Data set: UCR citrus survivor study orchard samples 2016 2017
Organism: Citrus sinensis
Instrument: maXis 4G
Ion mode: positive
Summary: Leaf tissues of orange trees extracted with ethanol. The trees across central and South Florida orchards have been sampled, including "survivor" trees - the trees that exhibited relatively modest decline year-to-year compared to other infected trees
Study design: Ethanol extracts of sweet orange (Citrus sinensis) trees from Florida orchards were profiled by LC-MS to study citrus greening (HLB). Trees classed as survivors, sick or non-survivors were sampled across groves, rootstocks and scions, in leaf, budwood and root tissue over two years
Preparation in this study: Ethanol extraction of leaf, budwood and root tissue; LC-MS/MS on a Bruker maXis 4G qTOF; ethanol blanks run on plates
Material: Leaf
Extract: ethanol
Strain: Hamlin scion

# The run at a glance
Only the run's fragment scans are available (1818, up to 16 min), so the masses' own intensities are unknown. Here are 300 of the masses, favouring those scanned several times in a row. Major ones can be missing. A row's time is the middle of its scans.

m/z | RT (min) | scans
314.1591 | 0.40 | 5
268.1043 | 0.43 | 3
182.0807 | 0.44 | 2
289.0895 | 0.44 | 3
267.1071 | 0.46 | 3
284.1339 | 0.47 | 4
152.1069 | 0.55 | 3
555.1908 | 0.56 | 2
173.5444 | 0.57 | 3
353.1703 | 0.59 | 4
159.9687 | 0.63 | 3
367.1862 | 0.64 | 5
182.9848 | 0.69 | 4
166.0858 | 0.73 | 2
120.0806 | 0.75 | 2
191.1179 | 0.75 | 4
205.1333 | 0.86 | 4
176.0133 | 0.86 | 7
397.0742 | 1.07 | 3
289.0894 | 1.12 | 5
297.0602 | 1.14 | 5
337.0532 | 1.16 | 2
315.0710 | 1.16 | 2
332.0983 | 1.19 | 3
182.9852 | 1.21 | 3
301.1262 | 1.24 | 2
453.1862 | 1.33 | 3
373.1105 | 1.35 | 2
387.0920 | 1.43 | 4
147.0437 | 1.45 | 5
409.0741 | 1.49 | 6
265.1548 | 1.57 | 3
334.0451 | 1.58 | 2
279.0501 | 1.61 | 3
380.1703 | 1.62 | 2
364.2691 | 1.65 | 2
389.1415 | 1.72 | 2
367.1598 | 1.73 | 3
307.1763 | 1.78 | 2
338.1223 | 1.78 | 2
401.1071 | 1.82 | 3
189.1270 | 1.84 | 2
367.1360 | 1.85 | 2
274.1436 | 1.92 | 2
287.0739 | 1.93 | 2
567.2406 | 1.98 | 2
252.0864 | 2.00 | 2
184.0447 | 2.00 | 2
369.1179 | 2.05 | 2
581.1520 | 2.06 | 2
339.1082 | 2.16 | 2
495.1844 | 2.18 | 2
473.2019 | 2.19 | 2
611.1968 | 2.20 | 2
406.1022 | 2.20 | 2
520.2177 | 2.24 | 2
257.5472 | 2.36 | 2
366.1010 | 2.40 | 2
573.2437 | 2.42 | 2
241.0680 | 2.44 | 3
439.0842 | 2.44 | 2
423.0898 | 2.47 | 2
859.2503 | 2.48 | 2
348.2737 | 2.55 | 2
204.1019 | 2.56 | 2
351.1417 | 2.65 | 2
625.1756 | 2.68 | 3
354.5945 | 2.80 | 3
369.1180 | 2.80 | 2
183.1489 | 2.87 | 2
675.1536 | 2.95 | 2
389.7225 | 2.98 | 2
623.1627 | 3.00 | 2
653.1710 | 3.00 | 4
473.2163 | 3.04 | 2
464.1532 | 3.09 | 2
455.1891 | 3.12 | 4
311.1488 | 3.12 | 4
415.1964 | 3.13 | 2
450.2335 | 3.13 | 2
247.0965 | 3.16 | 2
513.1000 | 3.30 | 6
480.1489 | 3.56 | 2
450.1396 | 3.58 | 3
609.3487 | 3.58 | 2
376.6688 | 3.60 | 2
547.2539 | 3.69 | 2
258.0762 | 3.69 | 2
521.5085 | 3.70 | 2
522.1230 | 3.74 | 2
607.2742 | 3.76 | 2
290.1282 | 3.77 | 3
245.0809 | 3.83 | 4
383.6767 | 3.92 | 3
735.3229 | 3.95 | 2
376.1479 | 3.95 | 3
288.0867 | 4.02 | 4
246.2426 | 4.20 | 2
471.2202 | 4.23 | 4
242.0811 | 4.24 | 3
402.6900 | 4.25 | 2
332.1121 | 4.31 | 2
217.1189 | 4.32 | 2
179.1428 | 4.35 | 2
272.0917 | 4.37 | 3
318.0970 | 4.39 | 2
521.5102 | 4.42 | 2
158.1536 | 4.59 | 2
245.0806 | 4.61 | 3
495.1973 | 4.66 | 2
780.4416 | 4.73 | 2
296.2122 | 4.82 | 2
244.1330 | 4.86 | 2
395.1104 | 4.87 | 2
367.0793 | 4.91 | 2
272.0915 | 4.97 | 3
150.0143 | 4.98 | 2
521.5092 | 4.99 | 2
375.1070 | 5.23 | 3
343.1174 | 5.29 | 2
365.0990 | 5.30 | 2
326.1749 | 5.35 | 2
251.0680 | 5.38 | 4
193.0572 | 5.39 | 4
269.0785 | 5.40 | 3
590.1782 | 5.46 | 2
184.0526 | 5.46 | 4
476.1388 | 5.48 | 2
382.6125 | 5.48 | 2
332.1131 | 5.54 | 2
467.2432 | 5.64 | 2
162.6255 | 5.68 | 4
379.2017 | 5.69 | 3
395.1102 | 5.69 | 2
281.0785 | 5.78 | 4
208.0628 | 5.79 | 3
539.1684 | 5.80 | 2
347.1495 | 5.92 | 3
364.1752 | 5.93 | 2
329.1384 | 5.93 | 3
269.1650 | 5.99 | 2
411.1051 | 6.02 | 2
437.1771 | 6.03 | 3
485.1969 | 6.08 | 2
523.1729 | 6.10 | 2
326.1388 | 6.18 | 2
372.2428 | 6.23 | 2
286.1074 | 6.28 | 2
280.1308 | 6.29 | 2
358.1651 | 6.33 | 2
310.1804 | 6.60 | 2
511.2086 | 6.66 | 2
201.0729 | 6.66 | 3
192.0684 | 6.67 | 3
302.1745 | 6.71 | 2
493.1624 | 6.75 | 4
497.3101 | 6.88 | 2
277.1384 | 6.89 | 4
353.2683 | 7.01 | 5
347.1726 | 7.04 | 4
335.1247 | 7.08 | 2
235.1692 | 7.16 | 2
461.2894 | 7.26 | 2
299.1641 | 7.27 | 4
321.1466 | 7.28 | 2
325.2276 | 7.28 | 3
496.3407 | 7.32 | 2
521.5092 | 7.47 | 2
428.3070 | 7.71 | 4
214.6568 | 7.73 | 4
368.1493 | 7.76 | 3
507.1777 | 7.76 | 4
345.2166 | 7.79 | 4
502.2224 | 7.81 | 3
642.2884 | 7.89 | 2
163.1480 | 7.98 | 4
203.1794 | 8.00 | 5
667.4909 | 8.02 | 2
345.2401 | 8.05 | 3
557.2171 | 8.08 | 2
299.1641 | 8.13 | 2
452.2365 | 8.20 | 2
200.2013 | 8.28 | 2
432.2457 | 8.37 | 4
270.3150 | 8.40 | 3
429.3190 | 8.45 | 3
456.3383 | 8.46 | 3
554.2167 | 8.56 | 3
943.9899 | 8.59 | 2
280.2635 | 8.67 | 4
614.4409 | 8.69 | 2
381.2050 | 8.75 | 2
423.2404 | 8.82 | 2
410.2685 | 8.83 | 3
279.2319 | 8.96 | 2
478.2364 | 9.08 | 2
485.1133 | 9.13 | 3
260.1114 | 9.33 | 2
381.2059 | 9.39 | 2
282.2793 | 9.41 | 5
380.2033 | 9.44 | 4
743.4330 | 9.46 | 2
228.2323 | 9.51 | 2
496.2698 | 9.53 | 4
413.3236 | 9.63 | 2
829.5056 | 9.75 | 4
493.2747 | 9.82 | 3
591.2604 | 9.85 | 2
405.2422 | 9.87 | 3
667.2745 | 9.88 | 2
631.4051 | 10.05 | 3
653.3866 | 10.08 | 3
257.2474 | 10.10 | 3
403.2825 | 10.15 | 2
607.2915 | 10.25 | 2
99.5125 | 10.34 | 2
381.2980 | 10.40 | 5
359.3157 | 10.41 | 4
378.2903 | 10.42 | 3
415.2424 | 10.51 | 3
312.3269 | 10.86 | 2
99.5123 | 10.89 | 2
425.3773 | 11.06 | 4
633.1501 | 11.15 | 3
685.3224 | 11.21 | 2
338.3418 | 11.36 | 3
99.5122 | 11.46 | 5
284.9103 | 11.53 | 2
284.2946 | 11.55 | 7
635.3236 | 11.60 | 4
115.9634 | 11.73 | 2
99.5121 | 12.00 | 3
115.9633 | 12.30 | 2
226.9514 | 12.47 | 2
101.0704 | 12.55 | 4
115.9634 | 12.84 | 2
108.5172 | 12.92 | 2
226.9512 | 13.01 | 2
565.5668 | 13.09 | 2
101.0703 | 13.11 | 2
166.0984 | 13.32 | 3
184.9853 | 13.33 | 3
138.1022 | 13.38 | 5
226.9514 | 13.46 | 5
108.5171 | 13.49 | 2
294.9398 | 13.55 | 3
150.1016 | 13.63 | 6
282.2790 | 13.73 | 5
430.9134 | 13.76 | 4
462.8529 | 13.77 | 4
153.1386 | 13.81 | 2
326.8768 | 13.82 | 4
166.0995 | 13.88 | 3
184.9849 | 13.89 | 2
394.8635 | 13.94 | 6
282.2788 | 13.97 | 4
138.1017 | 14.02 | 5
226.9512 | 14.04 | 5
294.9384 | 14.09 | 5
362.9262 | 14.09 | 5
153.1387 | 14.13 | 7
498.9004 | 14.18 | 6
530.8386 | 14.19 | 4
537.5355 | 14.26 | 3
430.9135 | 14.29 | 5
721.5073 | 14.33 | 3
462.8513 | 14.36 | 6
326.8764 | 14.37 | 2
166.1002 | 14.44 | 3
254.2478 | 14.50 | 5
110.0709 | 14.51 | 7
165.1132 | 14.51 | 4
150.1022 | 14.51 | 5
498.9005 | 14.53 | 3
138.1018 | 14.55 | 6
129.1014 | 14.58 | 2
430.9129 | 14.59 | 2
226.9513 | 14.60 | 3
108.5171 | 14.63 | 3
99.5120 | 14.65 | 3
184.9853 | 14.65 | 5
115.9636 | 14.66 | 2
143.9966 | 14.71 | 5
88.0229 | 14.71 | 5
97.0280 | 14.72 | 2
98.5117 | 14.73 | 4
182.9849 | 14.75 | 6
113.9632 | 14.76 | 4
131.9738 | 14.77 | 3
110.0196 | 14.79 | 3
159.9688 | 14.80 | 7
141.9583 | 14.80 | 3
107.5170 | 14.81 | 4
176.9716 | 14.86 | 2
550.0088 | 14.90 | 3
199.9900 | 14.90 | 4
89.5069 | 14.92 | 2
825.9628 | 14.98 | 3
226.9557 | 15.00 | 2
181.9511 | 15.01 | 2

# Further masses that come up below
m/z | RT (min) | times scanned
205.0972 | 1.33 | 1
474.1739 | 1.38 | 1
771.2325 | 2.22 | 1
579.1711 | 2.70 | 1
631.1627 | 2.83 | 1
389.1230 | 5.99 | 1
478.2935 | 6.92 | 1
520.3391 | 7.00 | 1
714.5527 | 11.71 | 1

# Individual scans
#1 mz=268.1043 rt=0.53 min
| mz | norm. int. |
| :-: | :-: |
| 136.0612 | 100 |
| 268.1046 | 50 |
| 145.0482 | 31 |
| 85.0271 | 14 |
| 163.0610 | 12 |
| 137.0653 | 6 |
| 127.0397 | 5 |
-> [M+H]+ of C10H13N5O4; best candidate, uncertain: Adenosine, Nc1ncnc2c1ncn2C1OC(CO)C(O)C1O. (p = 0.52).
Assigned peaks:
- 268.1046 C10H14N5O4+ precursor
- 163.0610 C7H7N4O+
- 136.0612 C5H6N5+
- 127.0397 C6H7O3+
Candidates for C10H13N5O4 [M+H]+, with the chance of each:
- 52% Adenosine, Nc1ncnc2c1ncn2C1OC(CO)C(O)C1O
- 48% not listed

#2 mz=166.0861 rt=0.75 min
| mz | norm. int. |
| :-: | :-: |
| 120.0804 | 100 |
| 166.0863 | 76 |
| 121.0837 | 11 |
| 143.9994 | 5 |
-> Best structure, with high confidence: Phenylalanine, NC(Cc1ccccc1)C(=O)O (C9H11NO2, [M+H]+). (p = 0.92). Class: Carboxylic acids and derivatives. A better scan would help confirm this.
Assigned peaks:
- 166.0863 C9H12NO2+ precursor
- 120.0804 C8H10N+ phenylalanine immonium
Candidates for C9H11NO2 [M+H]+, with the chance of each:
- 92% Phenylalanine, NC(Cc1ccccc1)C(=O)O
- 8% not listed

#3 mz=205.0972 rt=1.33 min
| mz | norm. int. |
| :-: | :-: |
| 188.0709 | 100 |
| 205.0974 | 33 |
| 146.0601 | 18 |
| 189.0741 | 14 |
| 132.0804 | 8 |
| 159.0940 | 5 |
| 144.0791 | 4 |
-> [M+H]+ of Tryptophan (C11H12N2O2); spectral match. C(c1c[nH]c2ccccc12)C(N)C(=O)O Alternative with the same formula: O=C(O)CNCc1c[nH]c2ccccc12. Belongs to Organoheterocyclic compounds / Indoles and derivatives.
Assigned peaks:
- 205.0974 C11H13N2O2+ precursor
- 188.0709 C11H10NO2+ (NH3 lost)
- 146.0601 C9H8NO+ (C2H5NO lost)
- 132.0804 C9H10N+ (C2H3NO2 lost)

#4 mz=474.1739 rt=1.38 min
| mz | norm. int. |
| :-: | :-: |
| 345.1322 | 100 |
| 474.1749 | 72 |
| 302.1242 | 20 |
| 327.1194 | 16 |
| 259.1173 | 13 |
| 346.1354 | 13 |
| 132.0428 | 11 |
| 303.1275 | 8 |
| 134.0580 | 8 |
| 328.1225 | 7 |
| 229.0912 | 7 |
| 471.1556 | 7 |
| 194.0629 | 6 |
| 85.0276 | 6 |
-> [M+H]+ of C20H23N7O7; best candidate, uncertain: Folinic acid, Nc1nc(=O)c2c([nH]1)NCC(CNc1ccc(C(=O)NC(CCC(=O)O)C(=O)O)cc1)N2C=O. (p = 0.69). Class: Carboxylic acids and derivatives.
Assigned peaks:
- 474.1749 C20H24N7O7+ precursor
- 327.1194 C15H15N6O3+
- 302.1242 C14H16N5O3+
- 259.1173 C12H19O6+
- 132.0428 C6H4N4+•
- 85.0276 C4H5O2+
Candidates for C20H23N7O7 [M+H]+, with the chance of each:
- 69% Folinic acid, Nc1nc(=O)c2c([nH]1)NCC(CNc1ccc(C(=O)NC(CCC(=O)O)C(=O)O)cc1)N2C=O
- 5% CN1C(=O)c2nc(N)nc(=O)n2CC1CNc1ccc(C(=O)NC(CCC(=O)O)C(=O)O)cc1
- 3% 10-Formyltetrahydrofolate, Nc1nc2c(c(=O)[nH]1)NC(CN(C=O)c1ccc(C(=O)NC(CCC(=O)O)C(=O)O)cc1)CN2
- 23% not listed

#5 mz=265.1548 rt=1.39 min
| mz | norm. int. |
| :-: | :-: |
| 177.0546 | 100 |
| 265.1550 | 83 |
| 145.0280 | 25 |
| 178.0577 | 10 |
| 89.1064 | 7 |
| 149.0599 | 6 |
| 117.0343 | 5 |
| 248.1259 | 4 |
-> Level 2: Feruloylputrescine | C14H20N2O3 | [M+H]+ | COc1cc(C=CC(=O)NCCCCN)ccc1O. Belongs to Phenylpropanoids and polyketides > Cinnamic acids and derivatives.
Assigned peaks:
- 265.1550 C14H21N2O3+ precursor
- 177.0546 C10H9O3+ feruloyl acylium
- 149.0599 C9H9O2+ (*C=Cc1ccc(O)c(OC)c1)
- 145.0280 C9H5O2+
- 117.0343 C8H5O+
- 89.1064 C4H13N2+ (*NCCCCN)

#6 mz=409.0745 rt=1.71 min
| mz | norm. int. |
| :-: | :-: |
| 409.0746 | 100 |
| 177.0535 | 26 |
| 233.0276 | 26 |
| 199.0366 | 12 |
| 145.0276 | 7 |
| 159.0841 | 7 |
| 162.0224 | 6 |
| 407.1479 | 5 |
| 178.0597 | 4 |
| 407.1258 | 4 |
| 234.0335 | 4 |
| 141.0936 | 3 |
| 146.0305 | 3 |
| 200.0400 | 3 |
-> Likely O-Feruloylgalactaric acid, COc1cc(C=CC(=O)OC(C(=O)O)C(O)C(O)C(O)C(=O)O)ccc1O or a close isomer (C16H18O11, [M+Na]+).

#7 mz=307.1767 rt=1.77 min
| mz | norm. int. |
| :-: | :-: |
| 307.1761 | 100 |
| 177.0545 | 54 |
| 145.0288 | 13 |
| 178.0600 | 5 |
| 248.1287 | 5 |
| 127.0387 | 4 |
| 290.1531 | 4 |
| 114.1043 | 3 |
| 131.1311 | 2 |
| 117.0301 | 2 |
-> [M+H]+ of C15H22N4O3, probably Feruloyl agmatine, COc1cc(C=CC(=O)NCCCCNC(=N)N)ccc1O. (p = 0.75). Class: Cinnamic acids and derivatives.
Assigned peaks:
- 307.1761 C15H23N4O3+ precursor
- 248.1287 C14H18NO3+ (*CCCCNC(=O)C=Cc1ccc(O)c(OC)c1)
- 177.0545 C10H9O3+ feruloyl acylium
- 145.0288 C9H5O2+
- 127.0387 C6H7O3+
- 117.0301 C3H5N2O3+
Candidates for C15H22N4O3 [M+H]+, with the chance of each:
- 75% Feruloyl agmatine, COc1cc(C=CC(=O)NCCCCNC(=N)N)ccc1O
- 25% not listed

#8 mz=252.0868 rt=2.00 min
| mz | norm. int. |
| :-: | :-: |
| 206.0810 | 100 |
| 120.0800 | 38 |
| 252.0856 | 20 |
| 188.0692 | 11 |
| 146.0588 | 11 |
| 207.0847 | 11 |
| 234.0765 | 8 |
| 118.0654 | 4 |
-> [M+H]+ of C12H13NO5, probably n-carboxyacetyl-d-phenylalanine, O=C(O)CC(=O)NC(Cc1ccccc1)C(=O)O. (p = 0.74). Class: Carboxylic acids and derivatives.
Assigned peaks:
- 252.0856 C12H14NO5+ precursor
- 234.0765 C12H12NO4+ (H2O lost)
- 206.0810 C11H12NO3+ (CH2O2 lost)
- 120.0800 C8H10N+ phenylalanine immonium
- 118.0654 C8H8N+
Candidates for C12H13NO5 [M+H]+, with the chance of each:
- 74% n-carboxyacetyl-d-phenylalanine, O=C(O)CC(=O)NC(Cc1ccccc1)C(=O)O
- 26% not listed

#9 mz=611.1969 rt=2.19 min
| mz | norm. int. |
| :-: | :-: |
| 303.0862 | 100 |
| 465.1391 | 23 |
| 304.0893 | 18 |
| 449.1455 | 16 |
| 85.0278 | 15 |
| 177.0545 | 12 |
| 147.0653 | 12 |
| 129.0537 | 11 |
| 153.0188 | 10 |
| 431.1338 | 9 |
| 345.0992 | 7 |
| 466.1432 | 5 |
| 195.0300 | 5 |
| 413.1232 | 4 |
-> Level 2: Hesperidin | C28H34O15 | [M+H]+ | COc1ccc(C2CC(=O)c3c(O)cc(OC4OC(COC5OC(C)C(O)C(O)C5O)C(O)C(O)C4O)cc3O2)cc1O The isomer 7-[(2-O-alpha-L-Rhamnopyranosyl-beta-D-glucopyranosyl)oxy]-4',5-dihydroxy-3'-methoxyflavanone (COc1cc(C2CC(=O)c3c(O)cc(OC4OC(CO)C(O)C(O)C4OC4OC(C)C(O)C(O)C4O)cc3O2)ccc1O) fits about as well. Belongs to Phenylpropanoids and polyketides / Flavonoids.
Assigned peaks:
- 465.1391 C22H25O11+
- 431.1338 C22H23O9+
- 413.1232 C22H21O8+
- 303.0862 C16H15O6+
- 177.0545 C10H9O3+
- 153.0188 C7H5O4+
- 147.0653 C6H11O4+
- 129.0537 C6H9O3+
- 85.0278 C4H5O2+

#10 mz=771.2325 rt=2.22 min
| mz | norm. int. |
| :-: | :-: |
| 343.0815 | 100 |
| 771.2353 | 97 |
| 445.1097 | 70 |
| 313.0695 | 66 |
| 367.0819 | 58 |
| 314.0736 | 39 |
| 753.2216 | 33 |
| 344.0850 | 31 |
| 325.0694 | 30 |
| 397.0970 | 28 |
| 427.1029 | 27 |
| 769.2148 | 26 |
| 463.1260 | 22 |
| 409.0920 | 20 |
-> [M+H]+ of C34H42O20; a weak lead is 7-O-[alpha-rhamnosyl-(1->2)-glucosyl]isoscoparin, COc1cc(-c2cc(=O)c3c(O)c(C4OC(CO)C(O)C(O)C4O)c(OC4OC(CO)C(O)C(O)C4OC4OC(C)C(O)C(O)C4O)cc3o2)ccc1O or something close to it. (p = 0.51). Class: Flavonoids.
Assigned peaks:
- 771.2353 C34H43O20+ precursor
- 753.2216 C34H41O19+ (H2O lost)
- 427.1029 C22H19O9+
- 409.0920 C22H17O8+
- 397.0970 C14H21O13+
- 367.0819 C20H15O7+
- 343.0815 C18H15O7+
- 325.0694 C18H13O6+
- 313.0695 C17H13O6+

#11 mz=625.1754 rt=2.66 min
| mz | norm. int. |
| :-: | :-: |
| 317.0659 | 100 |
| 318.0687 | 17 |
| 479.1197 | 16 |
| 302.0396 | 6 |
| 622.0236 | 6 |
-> Putatively isorhamnetin-3-O-rutinoside (C28H32O16, [M+H]+): Oc1ccc(-c2oc3cc(O)cc(O)c3c(=O)c2OC2OC(COC3OC(C)C(O)C(O)C3O)C(O)C(O)C2O)cc1OC Ambiguous: Isorhamnetin 3-O-neohesperidoside (COc1cc(-c2oc3cc(O)cc(O)c3c(=O)c2OC2OC(CO)C(O)C(O)C2OC2OC(C)C(O)C(O)C2O)ccc1O) fits too. Compound class: Phenylpropanoids and polyketides > Flavonoids.
Assigned peaks:
- 317.0659 C16H13O7+

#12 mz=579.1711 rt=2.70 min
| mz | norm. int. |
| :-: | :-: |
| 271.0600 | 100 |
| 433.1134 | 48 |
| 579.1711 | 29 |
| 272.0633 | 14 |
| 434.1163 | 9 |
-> [M+H]+ of C27H30O14; a weak lead is Isorhoifolin, CC1OC(OCC2OC(Oc3cc(O)c4c(=O)cc(-c5ccc(O)cc5)oc4c3)C(O)C(O)C2O)C(O)C(O)C1O or something close to it. (p = 0.68).
Assigned peaks:
- 579.1711 C27H31O14+ precursor
- 433.1134 C21H21O10+
- 271.0600 C15H11O5+

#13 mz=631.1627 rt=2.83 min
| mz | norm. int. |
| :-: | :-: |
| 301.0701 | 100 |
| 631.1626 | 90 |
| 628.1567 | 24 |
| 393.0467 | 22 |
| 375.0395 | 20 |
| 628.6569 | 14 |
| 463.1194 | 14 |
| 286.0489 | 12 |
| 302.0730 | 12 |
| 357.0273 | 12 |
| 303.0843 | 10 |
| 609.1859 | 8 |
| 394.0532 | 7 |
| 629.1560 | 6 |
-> Likely Diosmin, COc1ccc(-c2cc(=O)c3c(O)cc(OC4OC(COC5OC(C)C(O)C(O)C5O)C(O)C(O)C4O)cc3o2)cc1O or a close isomer (C28H32O15, [M+Na]+). (p = 0.74).
Assigned peaks:
- 631.1626 C28H32NaO15+ precursor
- 463.1194 C20H24NaO11+
- 375.0395 C10H15O15+
- 357.0273 C8H14NaO14+
- 303.0843 C14H16NaO6+
- 301.0701 C16H13O6+
Candidates for C28H32O15 [M+Na]+, with the chance of each:
- 16% Diosmin, COc1ccc(-c2cc(=O)c3c(O)cc(OC4OC(COC5OC(C)C(O)C(O)C5O)C(O)C(O)C4O)cc3o2)cc1O
- 4% COc1ccc(-c2oc3cc(OC4OC(CO)C(O)C(O)C4OC4OC(C)C(O)C(O)C4O)cc(O)c3c(=O)c2O)cc1
- 3% 7-O-[alpha-rhamnosyl-(1->2)-glucosyl]chrysoeriol, COc1cc(-c2cc(=O)c3c(O)cc(OC4OC(CO)C(O)C(O)C4OC4OC(C)C(O)C(O)C4O)cc3o2)ccc1O
- 77% not listed

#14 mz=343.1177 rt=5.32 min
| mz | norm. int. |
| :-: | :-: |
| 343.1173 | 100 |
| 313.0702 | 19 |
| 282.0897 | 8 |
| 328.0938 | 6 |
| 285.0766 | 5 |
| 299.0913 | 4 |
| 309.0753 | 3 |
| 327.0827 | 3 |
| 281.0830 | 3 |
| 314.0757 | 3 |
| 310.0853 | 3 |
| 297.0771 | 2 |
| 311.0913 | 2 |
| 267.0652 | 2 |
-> [M+H]+ of Scutellarein tetramethyl ether (C19H18O6); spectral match. COc1ccc(-c2cc(=O)c3c(OC)c(OC)c(OC)cc3o2)cc1. Class: Phenylpropanoids and polyketides / Flavonoids.
Assigned peaks:
- 343.1173 C19H19O6+ precursor
- 328.0938 C18H16O6+•
- 313.0702 C17H13O6+ (C2H6 lost)
- 311.0913 C18H15O5+ (CH4O lost)
- 309.0753 C18H13O5+
- 299.0913 C17H15O5+ (C2H4O lost)
- 267.0652 C16H11O4+ (C3H8O2 lost)

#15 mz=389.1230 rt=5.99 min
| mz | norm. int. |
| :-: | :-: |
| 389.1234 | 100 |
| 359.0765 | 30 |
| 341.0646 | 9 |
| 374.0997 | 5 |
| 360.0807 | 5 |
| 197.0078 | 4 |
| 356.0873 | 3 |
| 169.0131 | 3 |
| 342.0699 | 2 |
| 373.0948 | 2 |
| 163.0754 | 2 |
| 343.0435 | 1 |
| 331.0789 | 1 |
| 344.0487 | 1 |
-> Neutral formula C20H20O8 ([M+H]+); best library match 5-Demethylnobiletin, SMILES COc1ccc(-c2cc(=O)c3c(O)c(OC)c(OC)c(OC)c3o2)cc1OC. Class: Flavonoids.
Assigned peaks:
- 389.1234 C20H21O8+ precursor
- 374.0997 C19H18O8+•
- 359.0765 C18H15O8+ (C2H6 lost)
- 341.0646 C18H13O7+
- 197.0078 C8H5O6+
- 169.0131 C7H5O5+
- 163.0754 C10H11O2+

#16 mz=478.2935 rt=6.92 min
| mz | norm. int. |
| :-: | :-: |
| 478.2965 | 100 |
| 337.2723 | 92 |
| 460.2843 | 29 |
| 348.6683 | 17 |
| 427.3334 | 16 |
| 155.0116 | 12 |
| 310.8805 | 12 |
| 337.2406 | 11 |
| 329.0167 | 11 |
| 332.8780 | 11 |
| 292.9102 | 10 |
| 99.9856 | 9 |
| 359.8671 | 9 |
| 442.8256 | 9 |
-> LPE 18:2, C23H44NO7P, [M+H]+; lysophosphatidylethanolamine by its class-specific fragments.
Assigned peaks:
- 478.2965 C23H45NO7P+ precursor
- 337.2723 C21H37O3+

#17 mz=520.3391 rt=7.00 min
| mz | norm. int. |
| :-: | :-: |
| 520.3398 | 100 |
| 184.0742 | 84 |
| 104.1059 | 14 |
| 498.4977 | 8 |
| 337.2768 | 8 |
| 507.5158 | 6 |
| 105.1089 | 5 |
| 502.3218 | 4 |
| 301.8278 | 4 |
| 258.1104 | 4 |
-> LPC 18:2, C26H50NO7P, [M+H]+; lysophosphatidylcholine by its class-specific fragments.
Assigned peaks:
- 520.3398 C26H51NO7P+ precursor
- 258.1104 C8H21NO6P+

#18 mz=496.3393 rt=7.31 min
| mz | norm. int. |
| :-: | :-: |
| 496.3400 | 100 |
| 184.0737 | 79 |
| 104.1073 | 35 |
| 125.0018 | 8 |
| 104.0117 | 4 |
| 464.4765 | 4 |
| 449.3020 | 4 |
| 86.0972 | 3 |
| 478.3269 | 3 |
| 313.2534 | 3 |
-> LPC 16:0, C24H50NO7P, [M+H]+; lysophosphatidylcholine by its class-specific fragments.
Assigned peaks:
- 496.3400 C24H51NO7P+ precursor
- 449.3020 C23H46O6P+ (CH5NO lost)
- 184.0737 C5H15NO4P+
- 104.1073 C5H14NO+
- 86.0972 C5H12N+

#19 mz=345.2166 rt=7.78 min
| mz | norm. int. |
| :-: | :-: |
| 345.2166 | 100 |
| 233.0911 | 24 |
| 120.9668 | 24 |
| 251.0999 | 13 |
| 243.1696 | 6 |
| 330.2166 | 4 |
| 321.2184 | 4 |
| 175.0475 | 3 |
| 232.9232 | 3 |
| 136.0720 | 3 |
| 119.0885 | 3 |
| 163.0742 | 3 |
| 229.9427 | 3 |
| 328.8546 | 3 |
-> [M+Na]+ of C16H35O4P; best candidate, uncertain: Bis(2-ethylhexyl) phosphate, CCCCC(CC)COP(=O)(O)OCC(CC)CCCC.

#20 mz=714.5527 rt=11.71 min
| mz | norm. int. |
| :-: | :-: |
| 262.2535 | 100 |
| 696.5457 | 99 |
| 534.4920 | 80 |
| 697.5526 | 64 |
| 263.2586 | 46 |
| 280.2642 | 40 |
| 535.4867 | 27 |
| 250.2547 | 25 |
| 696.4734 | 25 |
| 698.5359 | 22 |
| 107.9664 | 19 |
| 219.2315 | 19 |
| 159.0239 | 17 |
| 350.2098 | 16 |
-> Tentatively the lipid HexCer 34:2;O3 (C40H75NO9, [M+H]+).

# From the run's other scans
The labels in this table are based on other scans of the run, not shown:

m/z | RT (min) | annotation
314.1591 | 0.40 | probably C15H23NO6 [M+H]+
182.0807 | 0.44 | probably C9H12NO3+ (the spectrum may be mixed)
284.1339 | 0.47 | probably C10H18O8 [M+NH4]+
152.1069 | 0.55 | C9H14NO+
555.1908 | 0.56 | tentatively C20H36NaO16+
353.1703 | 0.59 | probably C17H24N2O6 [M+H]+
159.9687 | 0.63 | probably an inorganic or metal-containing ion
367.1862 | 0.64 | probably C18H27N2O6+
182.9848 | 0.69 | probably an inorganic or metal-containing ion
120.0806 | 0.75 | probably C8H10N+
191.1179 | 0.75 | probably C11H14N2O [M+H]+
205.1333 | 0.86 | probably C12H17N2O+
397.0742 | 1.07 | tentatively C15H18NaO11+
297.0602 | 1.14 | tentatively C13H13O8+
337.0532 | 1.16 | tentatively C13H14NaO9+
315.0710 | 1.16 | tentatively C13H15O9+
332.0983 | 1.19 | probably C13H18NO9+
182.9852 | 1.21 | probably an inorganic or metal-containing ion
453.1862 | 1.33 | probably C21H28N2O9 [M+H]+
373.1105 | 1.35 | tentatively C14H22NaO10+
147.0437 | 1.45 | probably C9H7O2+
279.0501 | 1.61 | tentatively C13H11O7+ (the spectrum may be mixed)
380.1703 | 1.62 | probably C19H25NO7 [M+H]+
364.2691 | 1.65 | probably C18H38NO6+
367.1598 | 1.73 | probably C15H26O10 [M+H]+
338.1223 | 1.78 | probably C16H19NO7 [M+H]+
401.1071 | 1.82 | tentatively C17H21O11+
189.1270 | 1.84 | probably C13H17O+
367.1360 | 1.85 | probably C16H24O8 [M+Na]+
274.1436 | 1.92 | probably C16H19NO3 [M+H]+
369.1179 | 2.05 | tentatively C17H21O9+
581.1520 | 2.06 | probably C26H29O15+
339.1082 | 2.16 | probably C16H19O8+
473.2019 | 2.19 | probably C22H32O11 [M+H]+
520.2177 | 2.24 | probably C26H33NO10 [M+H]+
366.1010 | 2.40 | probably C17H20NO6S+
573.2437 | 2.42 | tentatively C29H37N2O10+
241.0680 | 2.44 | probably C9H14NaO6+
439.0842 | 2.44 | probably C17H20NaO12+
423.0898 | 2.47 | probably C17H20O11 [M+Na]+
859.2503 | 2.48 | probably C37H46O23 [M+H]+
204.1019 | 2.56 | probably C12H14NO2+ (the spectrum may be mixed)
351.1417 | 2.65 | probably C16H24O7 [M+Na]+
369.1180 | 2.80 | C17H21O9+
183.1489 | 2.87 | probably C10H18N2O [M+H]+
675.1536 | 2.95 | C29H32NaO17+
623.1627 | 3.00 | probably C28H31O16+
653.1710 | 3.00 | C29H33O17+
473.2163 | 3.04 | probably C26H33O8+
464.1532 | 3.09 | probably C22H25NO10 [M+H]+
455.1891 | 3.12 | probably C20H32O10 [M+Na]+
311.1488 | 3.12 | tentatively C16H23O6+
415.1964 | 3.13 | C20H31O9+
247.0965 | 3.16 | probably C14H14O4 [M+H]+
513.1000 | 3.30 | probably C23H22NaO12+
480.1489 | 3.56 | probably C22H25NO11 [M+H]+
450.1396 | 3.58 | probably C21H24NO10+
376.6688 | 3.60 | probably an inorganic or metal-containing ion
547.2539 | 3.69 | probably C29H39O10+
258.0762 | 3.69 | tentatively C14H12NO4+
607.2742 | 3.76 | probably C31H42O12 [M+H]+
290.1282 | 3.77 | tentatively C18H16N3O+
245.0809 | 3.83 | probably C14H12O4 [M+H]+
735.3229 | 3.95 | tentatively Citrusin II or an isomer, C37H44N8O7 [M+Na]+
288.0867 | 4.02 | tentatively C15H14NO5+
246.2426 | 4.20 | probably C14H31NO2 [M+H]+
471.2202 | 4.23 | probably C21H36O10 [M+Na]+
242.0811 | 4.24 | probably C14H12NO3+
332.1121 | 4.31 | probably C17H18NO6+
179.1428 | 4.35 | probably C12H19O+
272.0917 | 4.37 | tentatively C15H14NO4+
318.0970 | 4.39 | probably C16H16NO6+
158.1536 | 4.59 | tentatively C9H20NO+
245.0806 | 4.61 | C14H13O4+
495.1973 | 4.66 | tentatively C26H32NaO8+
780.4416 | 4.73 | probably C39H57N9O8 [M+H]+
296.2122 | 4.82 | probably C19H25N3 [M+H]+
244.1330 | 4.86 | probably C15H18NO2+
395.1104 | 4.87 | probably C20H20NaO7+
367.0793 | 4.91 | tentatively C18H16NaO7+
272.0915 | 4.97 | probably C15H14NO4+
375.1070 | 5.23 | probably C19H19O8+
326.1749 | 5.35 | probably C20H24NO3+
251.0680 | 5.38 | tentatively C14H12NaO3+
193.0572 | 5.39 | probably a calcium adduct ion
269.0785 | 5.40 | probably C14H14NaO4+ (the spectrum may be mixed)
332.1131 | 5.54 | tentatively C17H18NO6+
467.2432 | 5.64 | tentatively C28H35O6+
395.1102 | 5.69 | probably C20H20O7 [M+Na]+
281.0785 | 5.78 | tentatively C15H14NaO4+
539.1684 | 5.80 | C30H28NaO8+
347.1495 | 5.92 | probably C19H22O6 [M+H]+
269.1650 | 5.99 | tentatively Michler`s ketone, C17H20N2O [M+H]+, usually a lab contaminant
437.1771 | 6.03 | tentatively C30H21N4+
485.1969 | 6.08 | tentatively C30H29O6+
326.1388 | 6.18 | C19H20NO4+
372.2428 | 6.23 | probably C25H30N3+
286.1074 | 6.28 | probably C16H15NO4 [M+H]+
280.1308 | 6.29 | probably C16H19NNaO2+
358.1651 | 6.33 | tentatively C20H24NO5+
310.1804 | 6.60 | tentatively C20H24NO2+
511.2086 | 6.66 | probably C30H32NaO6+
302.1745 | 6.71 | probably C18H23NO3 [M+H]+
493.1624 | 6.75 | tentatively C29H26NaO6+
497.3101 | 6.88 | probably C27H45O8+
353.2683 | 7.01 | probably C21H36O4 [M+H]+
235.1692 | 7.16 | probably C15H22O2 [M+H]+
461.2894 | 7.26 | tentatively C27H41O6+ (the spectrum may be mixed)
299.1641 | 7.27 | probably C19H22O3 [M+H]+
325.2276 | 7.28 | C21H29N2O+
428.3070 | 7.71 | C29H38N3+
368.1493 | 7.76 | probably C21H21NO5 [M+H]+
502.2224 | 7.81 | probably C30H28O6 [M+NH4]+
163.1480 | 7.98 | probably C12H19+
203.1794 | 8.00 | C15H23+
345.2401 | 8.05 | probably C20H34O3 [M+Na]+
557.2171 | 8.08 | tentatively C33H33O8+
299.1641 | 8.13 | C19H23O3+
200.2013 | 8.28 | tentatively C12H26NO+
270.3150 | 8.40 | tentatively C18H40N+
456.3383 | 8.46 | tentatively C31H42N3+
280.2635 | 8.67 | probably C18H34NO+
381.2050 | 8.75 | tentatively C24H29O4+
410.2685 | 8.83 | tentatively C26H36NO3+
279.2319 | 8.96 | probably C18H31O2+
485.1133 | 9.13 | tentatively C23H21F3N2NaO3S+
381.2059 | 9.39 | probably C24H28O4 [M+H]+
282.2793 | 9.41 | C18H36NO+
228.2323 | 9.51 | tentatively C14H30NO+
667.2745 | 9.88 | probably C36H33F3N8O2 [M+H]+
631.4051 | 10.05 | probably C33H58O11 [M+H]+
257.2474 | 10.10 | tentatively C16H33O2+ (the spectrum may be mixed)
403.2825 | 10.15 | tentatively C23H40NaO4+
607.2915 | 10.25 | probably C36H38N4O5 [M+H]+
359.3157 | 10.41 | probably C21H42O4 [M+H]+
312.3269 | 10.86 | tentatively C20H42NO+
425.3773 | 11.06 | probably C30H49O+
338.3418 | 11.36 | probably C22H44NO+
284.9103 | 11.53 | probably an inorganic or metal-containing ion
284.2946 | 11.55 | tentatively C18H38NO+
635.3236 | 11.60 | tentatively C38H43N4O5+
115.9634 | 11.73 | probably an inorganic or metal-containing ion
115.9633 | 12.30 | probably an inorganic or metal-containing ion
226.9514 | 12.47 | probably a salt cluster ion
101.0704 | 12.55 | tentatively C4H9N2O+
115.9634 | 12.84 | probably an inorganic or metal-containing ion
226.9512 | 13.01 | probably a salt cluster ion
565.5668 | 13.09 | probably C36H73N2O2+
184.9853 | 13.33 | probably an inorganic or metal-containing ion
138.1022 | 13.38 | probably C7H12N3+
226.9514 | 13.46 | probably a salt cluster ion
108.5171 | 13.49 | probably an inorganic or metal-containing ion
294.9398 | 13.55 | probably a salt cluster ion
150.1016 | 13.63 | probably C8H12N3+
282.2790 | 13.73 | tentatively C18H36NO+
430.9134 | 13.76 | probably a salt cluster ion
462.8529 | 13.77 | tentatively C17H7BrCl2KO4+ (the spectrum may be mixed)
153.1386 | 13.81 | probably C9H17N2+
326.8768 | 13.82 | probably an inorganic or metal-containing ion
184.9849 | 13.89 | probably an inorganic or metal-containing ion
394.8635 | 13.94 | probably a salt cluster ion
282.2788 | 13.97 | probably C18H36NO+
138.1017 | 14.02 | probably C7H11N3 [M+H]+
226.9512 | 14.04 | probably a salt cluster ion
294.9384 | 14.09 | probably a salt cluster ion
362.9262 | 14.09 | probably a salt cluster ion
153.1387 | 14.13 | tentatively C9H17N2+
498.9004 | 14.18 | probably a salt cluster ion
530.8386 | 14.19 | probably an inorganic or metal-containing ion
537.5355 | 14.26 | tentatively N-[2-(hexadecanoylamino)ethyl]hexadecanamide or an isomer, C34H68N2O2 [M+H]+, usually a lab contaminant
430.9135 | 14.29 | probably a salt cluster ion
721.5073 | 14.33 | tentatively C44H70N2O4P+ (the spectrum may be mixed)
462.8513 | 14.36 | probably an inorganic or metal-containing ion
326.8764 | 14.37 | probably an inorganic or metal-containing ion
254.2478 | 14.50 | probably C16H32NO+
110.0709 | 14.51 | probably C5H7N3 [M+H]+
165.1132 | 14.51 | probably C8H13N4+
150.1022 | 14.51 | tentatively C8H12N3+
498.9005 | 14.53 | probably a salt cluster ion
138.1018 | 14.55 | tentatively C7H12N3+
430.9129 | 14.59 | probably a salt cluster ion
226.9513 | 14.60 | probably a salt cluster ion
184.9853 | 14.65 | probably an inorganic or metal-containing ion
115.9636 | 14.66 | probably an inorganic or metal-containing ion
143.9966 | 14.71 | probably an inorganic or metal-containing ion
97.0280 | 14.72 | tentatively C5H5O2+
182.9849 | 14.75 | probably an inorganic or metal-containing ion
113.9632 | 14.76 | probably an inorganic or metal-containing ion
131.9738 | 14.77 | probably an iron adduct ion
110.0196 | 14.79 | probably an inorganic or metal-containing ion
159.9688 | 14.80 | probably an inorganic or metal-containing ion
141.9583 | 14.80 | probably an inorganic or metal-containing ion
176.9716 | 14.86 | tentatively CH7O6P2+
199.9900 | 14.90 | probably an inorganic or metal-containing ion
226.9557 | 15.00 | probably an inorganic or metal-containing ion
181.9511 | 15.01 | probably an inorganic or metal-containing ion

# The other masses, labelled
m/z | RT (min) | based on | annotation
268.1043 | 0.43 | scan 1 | tentatively Adenosine, C10H13N5O4 [M+H]+
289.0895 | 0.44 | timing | probably [M+Na]+ of the molecule that gives 284.1339 (C10H18O8)
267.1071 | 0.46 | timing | probably [M+H]+ of the molecule that gives 284.1339 (C10H18O8)
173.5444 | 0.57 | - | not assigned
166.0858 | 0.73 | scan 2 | likely Phenylalanine, C9H11NO2 [M+H]+
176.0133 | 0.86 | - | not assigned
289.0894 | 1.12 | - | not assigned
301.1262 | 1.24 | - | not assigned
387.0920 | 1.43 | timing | probably [M+H]+ of the molecule that gives 409.0741 (likely O-Feruloylgalactaric acid or an isomer)
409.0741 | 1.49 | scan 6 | likely O-Feruloylgalactaric acid or an isomer, C16H18O11 [M+Na]+
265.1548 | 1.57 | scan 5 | putatively Feruloylputrescine, C14H20N2O3 [M+H]+
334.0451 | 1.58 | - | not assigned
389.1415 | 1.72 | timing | probably [M+Na]+ of the molecule that gives 367.1598 (C15H26O10)
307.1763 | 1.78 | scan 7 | likely Feruloyl agmatine, C15H22N4O3 [M+H]+
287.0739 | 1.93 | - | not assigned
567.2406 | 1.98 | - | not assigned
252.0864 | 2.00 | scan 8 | likely n-carboxyacetyl-d-phenylalanine, C12H13NO5 [M+H]+
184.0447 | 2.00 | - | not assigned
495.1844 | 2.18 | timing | probably [M+Na]+ of the molecule that gives 473.2019 (C22H32O11)
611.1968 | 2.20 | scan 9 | putatively Hesperidin or an isomer, C28H34O15 [M+H]+
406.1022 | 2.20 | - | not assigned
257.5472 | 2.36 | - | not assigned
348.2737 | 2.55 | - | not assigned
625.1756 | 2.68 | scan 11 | putatively isorhamnetin-3-O-rutinoside or an isomer, C28H32O16 [M+H]+
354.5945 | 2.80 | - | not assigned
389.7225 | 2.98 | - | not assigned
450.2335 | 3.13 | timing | probably [M+NH4]+ of the molecule that gives 455.1891 (C20H32O10)
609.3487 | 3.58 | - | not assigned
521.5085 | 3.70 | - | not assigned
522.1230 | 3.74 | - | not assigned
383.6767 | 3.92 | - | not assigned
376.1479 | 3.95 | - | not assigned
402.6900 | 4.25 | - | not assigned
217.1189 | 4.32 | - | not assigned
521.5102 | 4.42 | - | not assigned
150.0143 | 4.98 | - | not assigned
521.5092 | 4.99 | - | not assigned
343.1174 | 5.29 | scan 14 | putatively Scutellarein tetramethyl ether, C19H18O6 [M+H]+
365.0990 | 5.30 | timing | probably [M+Na]+ of the molecule that gives 343.1174 (putatively Scutellarein tetramethyl ether)
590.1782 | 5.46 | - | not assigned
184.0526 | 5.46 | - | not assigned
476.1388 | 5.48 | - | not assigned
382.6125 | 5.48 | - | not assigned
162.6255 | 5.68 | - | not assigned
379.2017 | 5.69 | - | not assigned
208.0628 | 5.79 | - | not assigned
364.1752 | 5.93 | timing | probably [M+NH4]+ of the molecule that gives 347.1495 (C19H22O6)
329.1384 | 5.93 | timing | probably [M+H-H2O]+ of the molecule that gives 347.1495 (C19H22O6)
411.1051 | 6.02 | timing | probably [M+Na]+ of the molecule that gives 389.1230 (putatively 5-Demethylnobiletin)
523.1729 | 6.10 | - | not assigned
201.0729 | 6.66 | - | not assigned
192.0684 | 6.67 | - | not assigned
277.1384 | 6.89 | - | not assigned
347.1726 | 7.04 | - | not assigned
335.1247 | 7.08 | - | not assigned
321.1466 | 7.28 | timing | probably [M+Na]+ of the molecule that gives 299.1641 (C19H22O3)
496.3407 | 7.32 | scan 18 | LPC 16:0, C24H50NO7P [M+H]+
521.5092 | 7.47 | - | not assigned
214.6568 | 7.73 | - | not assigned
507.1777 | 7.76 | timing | probably [M+Na]+ of the molecule that gives 502.2224 (C30H28O6)
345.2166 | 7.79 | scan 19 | tentatively Bis(2-ethylhexyl) phosphate, C16H35O4P [M+Na]+, usually a lab contaminant
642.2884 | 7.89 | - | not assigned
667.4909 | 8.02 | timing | probably [2M+Na]+ of the molecule that gives 345.2401 (C20H34O3)
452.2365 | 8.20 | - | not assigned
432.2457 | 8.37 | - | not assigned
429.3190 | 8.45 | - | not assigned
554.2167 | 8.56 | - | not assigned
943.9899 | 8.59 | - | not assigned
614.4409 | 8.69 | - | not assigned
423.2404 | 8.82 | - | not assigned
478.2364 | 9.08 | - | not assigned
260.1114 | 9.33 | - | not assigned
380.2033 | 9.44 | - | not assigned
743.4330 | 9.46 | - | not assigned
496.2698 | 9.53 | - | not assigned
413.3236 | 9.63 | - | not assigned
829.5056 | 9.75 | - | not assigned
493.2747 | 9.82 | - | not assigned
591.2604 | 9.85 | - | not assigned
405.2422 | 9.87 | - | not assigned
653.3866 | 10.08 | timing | probably [M+Na]+ of the molecule that gives 631.4051 (C33H58O11)
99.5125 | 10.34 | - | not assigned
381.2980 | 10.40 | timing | probably [M+Na]+ of the molecule that gives 359.3157 (C21H42O4)
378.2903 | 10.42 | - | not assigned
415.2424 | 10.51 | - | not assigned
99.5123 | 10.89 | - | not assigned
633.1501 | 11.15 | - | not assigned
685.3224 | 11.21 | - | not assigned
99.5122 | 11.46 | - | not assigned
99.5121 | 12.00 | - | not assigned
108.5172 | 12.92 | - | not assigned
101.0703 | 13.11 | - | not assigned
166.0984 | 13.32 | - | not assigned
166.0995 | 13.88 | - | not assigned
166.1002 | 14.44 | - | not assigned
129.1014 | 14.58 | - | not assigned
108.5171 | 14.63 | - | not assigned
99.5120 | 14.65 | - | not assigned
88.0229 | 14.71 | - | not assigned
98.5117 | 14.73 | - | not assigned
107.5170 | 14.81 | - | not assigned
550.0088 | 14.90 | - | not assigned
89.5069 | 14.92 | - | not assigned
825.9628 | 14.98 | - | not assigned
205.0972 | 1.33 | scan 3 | putatively Tryptophan or an isomer, C11H12N2O2 [M+H]+
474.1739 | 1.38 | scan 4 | tentatively Folinic acid, C20H23N7O7 [M+H]+
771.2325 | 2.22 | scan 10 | tentatively 7-O-[alpha-rhamnosyl-(1->2)-glucosyl]isoscoparin or an isomer, C34H42O20 [M+H]+
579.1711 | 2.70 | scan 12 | tentatively Isorhoifolin or an isomer, C27H30O14 [M+H]+
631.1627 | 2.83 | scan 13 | likely Diosmin or an isomer, C28H32O15 [M+Na]+
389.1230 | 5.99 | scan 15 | putatively 5-Demethylnobiletin, C20H20O8 [M+H]+
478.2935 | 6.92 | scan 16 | LPE 18:2, C23H44NO7P [M+H]+
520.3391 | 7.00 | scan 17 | LPC 18:2, C26H50NO7P [M+H]+
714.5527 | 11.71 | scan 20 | tentatively HexCer 34:2;O3, C40H75NO9 [M+H]+

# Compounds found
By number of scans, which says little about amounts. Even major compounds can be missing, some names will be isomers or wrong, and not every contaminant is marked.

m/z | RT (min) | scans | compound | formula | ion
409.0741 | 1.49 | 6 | likely O-Feruloylgalactaric acid or an isomer | C16H18O11 | [M+Na]+
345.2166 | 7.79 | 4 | tentatively Bis(2-ethylhexyl) phosphate, usually a lab contaminant | C16H35O4P | [M+Na]+
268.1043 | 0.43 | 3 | tentatively Adenosine | C10H13N5O4 | [M+H]+
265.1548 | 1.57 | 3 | putatively Feruloylputrescine | C14H20N2O3 | [M+H]+
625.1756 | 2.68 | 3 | putatively isorhamnetin-3-O-rutinoside or an isomer | C28H32O16 | [M+H]+
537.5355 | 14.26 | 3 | tentatively N-[2-(hexadecanoylamino)ethyl]hexadecanamide or an isomer, usually a lab contaminant | C34H68N2O2 | [M+H]+
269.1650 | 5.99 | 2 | tentatively Michler`s ketone, usually a lab contaminant | C17H20N2O | [M+H]+
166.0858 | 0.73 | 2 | likely Phenylalanine | C9H11NO2 | [M+H]+
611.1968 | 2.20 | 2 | putatively Hesperidin or an isomer | C28H34O15 | [M+H]+
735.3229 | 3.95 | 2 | tentatively Citrusin II or an isomer | C37H44N8O7 | [M+Na]+
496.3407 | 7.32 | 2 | LPC 16:0 | C24H50NO7P | [M+H]+
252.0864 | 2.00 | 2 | likely n-carboxyacetyl-d-phenylalanine | C12H13NO5 | [M+H]+
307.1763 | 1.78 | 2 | likely Feruloyl agmatine | C15H22N4O3 | [M+H]+
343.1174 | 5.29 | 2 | putatively Scutellarein tetramethyl ether | C19H18O6 | [M+H]+
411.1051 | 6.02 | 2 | putatively 5-Demethylnobiletin | C20H20O8 | probably [M+Na]+
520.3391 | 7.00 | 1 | LPC 18:2 | C26H50NO7P | [M+H]+
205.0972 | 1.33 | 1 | putatively Tryptophan or an isomer | C11H12N2O2 | [M+H]+
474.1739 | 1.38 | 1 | tentatively Folinic acid | C20H23N7O7 | [M+H]+
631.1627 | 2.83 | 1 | likely Diosmin or an isomer | C28H32O15 | [M+Na]+
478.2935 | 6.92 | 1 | LPE 18:2 | C23H44NO7P | [M+H]+
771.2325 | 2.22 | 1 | tentatively 7-O-[alpha-rhamnosyl-(1->2)-glucosyl]isoscoparin or an isomer | C34H42O20 | [M+H]+
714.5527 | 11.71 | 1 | tentatively HexCer 34:2;O3 | C40H75NO9 | [M+H]+
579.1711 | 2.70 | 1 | tentatively Isorhoifolin or an isomer | C27H30O14 | [M+H]+